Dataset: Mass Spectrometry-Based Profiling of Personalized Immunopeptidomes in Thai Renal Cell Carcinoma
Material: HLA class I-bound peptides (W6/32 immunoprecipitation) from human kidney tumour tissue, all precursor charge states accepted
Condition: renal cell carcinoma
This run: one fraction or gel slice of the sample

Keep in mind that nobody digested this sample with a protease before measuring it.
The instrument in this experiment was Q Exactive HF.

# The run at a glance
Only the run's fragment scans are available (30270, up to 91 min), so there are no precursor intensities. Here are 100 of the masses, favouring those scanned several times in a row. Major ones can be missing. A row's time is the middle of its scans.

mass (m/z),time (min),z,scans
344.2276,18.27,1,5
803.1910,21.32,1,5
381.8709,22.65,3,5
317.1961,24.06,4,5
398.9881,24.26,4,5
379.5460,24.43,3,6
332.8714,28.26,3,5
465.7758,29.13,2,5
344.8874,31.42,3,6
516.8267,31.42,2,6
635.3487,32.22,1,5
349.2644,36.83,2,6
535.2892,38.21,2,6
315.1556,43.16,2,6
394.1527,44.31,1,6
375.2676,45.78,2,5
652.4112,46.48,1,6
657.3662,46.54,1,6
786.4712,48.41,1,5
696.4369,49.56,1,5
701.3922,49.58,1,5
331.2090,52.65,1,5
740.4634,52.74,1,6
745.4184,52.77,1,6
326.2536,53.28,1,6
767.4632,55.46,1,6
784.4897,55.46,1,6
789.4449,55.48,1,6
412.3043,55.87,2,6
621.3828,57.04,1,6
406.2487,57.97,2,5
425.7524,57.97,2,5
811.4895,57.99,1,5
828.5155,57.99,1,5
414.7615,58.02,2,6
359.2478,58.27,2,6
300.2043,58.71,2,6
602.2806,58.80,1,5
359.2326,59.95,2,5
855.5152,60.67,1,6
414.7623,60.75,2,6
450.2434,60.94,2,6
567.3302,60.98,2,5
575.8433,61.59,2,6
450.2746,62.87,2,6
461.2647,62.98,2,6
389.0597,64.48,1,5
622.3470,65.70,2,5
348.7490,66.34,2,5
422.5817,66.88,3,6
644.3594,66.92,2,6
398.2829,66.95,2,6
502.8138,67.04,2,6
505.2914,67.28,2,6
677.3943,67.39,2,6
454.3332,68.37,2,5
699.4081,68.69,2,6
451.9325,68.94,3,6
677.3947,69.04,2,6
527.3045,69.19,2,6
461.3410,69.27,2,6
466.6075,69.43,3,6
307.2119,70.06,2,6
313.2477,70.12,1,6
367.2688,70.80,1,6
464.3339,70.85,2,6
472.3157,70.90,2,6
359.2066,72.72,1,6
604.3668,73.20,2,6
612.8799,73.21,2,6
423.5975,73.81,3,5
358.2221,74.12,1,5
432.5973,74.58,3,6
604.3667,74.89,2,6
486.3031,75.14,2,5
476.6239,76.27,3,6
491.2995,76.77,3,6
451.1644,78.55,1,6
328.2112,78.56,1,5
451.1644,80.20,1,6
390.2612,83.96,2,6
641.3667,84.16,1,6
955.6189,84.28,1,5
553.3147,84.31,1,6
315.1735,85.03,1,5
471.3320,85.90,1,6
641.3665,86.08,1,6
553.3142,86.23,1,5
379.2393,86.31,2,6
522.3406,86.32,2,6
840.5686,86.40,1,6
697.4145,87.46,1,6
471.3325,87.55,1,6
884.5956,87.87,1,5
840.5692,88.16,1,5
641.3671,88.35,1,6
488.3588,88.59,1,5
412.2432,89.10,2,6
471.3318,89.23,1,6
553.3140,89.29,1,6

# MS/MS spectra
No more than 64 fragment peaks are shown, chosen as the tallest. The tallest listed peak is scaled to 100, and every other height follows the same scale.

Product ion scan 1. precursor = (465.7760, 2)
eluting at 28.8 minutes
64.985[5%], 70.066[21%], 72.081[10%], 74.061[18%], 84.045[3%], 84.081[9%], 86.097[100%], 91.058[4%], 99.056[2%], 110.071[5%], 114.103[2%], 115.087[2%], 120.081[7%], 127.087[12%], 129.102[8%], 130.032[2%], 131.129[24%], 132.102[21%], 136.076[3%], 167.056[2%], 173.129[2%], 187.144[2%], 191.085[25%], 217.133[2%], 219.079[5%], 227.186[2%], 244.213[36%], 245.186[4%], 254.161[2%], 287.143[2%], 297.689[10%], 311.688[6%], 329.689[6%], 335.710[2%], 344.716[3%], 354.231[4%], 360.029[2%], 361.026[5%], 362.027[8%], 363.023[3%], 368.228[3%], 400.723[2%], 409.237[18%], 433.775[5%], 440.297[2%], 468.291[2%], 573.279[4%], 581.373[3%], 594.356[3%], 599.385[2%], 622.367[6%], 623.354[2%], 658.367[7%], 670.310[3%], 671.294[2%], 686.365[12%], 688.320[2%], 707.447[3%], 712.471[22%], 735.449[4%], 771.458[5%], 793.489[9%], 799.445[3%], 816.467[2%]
Best candidate: M(ox)APRTLLL
Chance of being right: 90%
Source protein: HLA class I histocompatibility antigen, A alpha chain (HLA-A, P04439) (or a close relative)
Annotated peaks: 70.07 = imm(P), 74.06 = imm(T), 86.10 = imm(L/I), 132.10 = y1+, 191.09 = a2+, 219.08 = b2+, 245.19 = y2+, 254.16 = internal PR, 287.14 = b5++, 433.78 = precursor-CH4SO++, 468.29 = internal PRTL, 573.28 = b5+, 581.37 = internal PRTLL, 622.37 = b6-CH4SO+, 658.37 = a6+, 686.37 = b6+, 712.47 = y6+, 735.45 = b7-CH4SO+, 771.46 = a7+, 799.45 = b7+

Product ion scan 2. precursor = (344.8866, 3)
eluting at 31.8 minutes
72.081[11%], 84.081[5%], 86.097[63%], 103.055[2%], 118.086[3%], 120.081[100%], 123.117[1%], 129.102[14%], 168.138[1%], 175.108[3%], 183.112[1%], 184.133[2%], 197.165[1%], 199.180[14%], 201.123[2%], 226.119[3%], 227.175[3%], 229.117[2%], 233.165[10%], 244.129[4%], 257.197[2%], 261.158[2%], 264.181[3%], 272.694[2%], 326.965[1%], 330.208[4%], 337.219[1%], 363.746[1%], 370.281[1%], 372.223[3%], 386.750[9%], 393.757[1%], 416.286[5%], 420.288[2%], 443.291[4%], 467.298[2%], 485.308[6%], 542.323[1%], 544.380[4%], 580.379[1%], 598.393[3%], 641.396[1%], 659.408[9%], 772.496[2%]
Best candidate: FLLDKKIGV
Chance of being right: 99%
Source protein: T-complex protein 1 subunit beta (CCT2, P78371)
Annotated peaks: 72.08 = imm(V), 84.08 = imm(K-NH3), 86.10 = imm(L/I), 118.09 = y1+, 120.08 = imm(F), 175.11 = y2+, 199.18 = internal LL-CO, 201.12 = internal LD-CO, 227.18 = internal LL, 229.12 = internal LD, 233.17 = a2+, 244.13 = internal DK, 257.20 = internal KK, 261.16 = b2+, 264.18 = y5-NH3++, 272.69 = y5++, 330.21 = y6++, 370.28 = internal KKI, 372.22 = internal DKK, 386.75 = y7++, 416.29 = y4+, 443.29 = y8++, 485.31 = internal LDKK, 544.38 = y5+, 641.40 = y6-H2O+, 659.41 = y6+, 772.50 = y7+

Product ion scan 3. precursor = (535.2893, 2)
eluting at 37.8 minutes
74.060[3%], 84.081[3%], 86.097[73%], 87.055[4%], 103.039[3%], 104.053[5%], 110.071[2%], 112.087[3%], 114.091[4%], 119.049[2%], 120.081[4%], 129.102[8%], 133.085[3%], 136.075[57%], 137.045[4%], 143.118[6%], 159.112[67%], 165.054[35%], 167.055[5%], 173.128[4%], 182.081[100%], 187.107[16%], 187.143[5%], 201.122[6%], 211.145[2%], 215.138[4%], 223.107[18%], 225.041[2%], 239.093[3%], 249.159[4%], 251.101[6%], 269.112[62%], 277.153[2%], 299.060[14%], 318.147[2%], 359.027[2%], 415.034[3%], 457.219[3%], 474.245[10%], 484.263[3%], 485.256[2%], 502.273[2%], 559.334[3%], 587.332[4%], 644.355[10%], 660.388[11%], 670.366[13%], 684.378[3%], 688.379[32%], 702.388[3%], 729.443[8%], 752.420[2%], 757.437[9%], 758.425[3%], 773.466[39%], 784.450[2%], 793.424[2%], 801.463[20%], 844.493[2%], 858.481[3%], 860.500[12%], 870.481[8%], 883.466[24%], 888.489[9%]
Best candidate: SVMRLTISY
Chance of being right: 99%
Source protein: Hypoxia-inducible factor 1-alpha (HIF1A, Q16665)
Annotated peaks: 74.06 = imm(T), 86.10 = imm(L/I), 104.05 = imm(M), 112.09 = imm(R-NH3), 136.08 = imm(Y), 159.11 = a2+, 173.13 = internal IS-CO, 182.08 = y1+, 187.11 = b2+, 187.14 = internal LT-CO, 201.12 = internal IS, 215.14 = internal LT, 251.10 = y2-H2O+, 269.11 = y2+, 318.15 = b3+, 457.22 = b4-NH3+, 474.25 = b4+, 559.33 = a5+, 587.33 = b5+, 660.39 = a6+, 670.37 = b6-H2O+, 688.38 = b6+, 752.42 = y6+, 773.47 = a7+, 801.46 = b7+, 860.50 = a8+, 870.48 = b8-H2O+, 883.47 = y7+, 888.49 = b8+

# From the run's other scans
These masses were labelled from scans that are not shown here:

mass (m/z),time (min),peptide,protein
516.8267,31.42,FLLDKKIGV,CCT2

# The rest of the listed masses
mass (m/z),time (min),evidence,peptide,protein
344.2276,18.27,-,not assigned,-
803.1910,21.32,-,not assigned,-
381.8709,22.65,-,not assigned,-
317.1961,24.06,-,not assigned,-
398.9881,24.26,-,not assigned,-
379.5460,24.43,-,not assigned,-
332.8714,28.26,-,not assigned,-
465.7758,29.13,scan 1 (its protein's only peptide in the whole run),M(ox)APRTLLL,HLA-A (or a close relative) (rests on one peptide)
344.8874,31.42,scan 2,FLLDKKIGV,CCT2
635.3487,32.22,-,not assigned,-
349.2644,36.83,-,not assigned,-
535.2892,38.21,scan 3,SVMRLTISY,HIF1A
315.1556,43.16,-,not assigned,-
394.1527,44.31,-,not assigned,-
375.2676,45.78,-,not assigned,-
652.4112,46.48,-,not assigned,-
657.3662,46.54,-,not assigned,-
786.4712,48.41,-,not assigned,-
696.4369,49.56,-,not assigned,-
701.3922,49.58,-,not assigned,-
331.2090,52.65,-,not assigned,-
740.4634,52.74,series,"probably a PEG-type polymer or detergent, in a series 44.026 Da apart in neutral mass",-
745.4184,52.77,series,"probably a PEG-type polymer or detergent, in a series 44.026 Da apart in neutral mass",-
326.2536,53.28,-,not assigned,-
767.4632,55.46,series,"probably a PEG-type polymer or detergent, in a series 44.026 Da apart in neutral mass",-
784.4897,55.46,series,"probably a PEG-type polymer or detergent, in a series 44.026 Da apart in neutral mass",-
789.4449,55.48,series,"probably a PEG-type polymer or detergent, in a series 44.026 Da apart in neutral mass",-
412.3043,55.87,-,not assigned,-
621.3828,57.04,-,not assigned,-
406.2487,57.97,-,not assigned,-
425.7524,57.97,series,"probably a PEG-type polymer or detergent, in a series 44.026 Da apart in neutral mass",-
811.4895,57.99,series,"probably a PEG-type polymer or detergent, in a series 44.026 Da apart in neutral mass",-
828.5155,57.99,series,"probably a PEG-type polymer or detergent, in a series 44.026 Da apart in neutral mass",-
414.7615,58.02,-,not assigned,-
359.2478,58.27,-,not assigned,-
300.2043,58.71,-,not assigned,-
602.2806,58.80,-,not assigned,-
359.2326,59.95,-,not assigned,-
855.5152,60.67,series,"probably a PEG-type polymer or detergent, in a series 44.026 Da apart in neutral mass",-
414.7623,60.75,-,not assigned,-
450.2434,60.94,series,"probably a PEG-type polymer or detergent, in a series 44.026 Da apart in neutral mass",-
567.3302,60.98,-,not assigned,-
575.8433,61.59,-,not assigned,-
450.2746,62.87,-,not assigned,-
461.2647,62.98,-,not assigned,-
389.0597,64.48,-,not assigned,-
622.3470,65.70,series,"probably a PEG-type polymer or detergent, in a series 44.026 Da apart in neutral mass",-
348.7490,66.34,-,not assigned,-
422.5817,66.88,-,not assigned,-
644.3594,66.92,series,"probably a PEG-type polymer or detergent, in a series 44.026 Da apart in neutral mass",-
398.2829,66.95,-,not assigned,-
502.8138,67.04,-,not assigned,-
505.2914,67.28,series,"probably a PEG-type polymer or detergent, in a series 44.026 Da apart in neutral mass",-
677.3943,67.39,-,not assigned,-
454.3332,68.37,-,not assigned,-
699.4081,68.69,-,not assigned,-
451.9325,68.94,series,"probably a PEG-type polymer or detergent, in a series 44.026 Da apart in neutral mass",-
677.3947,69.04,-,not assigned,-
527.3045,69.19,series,"probably a PEG-type polymer or detergent, in a series 44.026 Da apart in neutral mass",-
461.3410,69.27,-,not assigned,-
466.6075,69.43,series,"probably a PEG-type polymer or detergent, in a series 44.026 Da apart in neutral mass",-
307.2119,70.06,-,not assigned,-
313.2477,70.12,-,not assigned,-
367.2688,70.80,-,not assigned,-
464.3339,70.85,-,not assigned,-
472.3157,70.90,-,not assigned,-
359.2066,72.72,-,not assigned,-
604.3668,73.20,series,"probably a PEG-type polymer or detergent, in a series 44.026 Da apart in neutral mass",-
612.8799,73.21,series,"probably a PEG-type polymer or detergent, in a series 44.026 Da apart in neutral mass",-
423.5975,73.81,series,"probably a PEG-type polymer or detergent, in a series 44.026 Da apart in neutral mass",-
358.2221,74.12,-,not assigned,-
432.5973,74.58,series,"probably a PEG-type polymer or detergent, in a series 44.026 Da apart in neutral mass",-
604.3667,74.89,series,"probably a PEG-type polymer or detergent, in a series 44.026 Da apart in neutral mass",-
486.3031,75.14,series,"probably a PEG-type polymer or detergent, in a series 44.026 Da apart in neutral mass",-
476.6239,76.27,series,"probably a PEG-type polymer or detergent, in a series 44.026 Da apart in neutral mass",-
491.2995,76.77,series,"probably a PEG-type polymer or detergent, in a series 44.026 Da apart in neutral mass",-
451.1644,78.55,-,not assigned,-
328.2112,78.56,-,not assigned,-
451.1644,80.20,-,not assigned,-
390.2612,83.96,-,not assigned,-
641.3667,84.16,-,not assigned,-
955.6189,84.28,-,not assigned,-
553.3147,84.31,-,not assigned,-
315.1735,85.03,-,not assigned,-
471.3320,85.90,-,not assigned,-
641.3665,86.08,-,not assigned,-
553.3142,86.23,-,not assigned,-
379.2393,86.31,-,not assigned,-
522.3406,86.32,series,"probably a PEG-type polymer or detergent, in a series 44.026 Da apart in neutral mass",-
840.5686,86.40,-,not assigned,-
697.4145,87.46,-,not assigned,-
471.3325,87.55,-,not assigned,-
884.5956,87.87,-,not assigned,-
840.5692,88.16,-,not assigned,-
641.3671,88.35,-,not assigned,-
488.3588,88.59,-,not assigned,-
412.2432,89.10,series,"probably a PEG-type polymer or detergent, in a series 44.026 Da apart in neutral mass",-
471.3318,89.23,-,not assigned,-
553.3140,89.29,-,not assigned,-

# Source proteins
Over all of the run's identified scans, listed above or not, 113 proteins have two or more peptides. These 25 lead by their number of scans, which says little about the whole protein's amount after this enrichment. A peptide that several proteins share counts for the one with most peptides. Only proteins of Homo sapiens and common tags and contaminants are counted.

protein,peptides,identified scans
"Dynein light chain roadblock-type 1 (DYNLRB1, Q9NP97)",3,65
"Neuroblast differentiation-associated protein AHNAK (AHNAK, Q09666)",10,27
"26S proteasome non-ATPase regulatory subunit 14 (PSMD14, O00487)",2,24
"Nesprin-2 (SYNE2, Q8WXH0)",8,21
"Vimentin (VIM, P08670)",4,18
"Talin-1 (TLN1, Q9Y490)",3,14
"Hypoxia-inducible factor 1-alpha (HIF1A, Q16665)",3,11
"Keratin, type II cytoskeletal 8 (KRT8, P05787)",2,11
"T-complex protein 1 subunit beta (CCT2, P78371)",2,9
"Phospholipid-transporting ATPase ABCA1 (ABCA1, O95477)",3,8
"Butyrophilin subfamily 2 member A2 (BTN2A2, Q8WVV5) (or a close relative)",2,8
"Putative ribosomal protein eS26-like (RPS26P11, Q5JNZ5) (or a close relative)",4,7
"von Willebrand factor (VWF, P04275)",4,7
"Antiviral innate immune response receptor RIG-I (RIGI, O95786)",2,7
"Actin-related protein 2 (ACTR2, P61160)",2,7
"Myosin-9 (MYH9, P35579)",5,6
"Myosin light polypeptide 6 (MYL6, P60660)",3,6
"Keratin, type I cytoskeletal 18 (KRT18, P05783)",3,6
"Programmed cell death 6-interacting protein (PDCD6IP, Q8WUM4)",4,5
"ADP-ribosylation factor 1 (ARF1, P84077) (or a close relative)",3,5
"ATP-dependent RNA helicase DDX18 (DDX18, Q9NVP1)",3,5
"Actin, cytoplasmic 2 (ACTG1, P63261) (or a close relative)",2,5
"Guanine nucleotide-binding protein G(I)/G(S)/G(T) subunit beta-2 (GNB2, P62879)",2,5
"Probable serine carboxypeptidase CPVL (CPVL, Q9H3G5)",2,5
"General transcription factor II-I repeat domain-containing protein 2A (GTF2IRD2, Q86UP8) (or a close relative)",2,5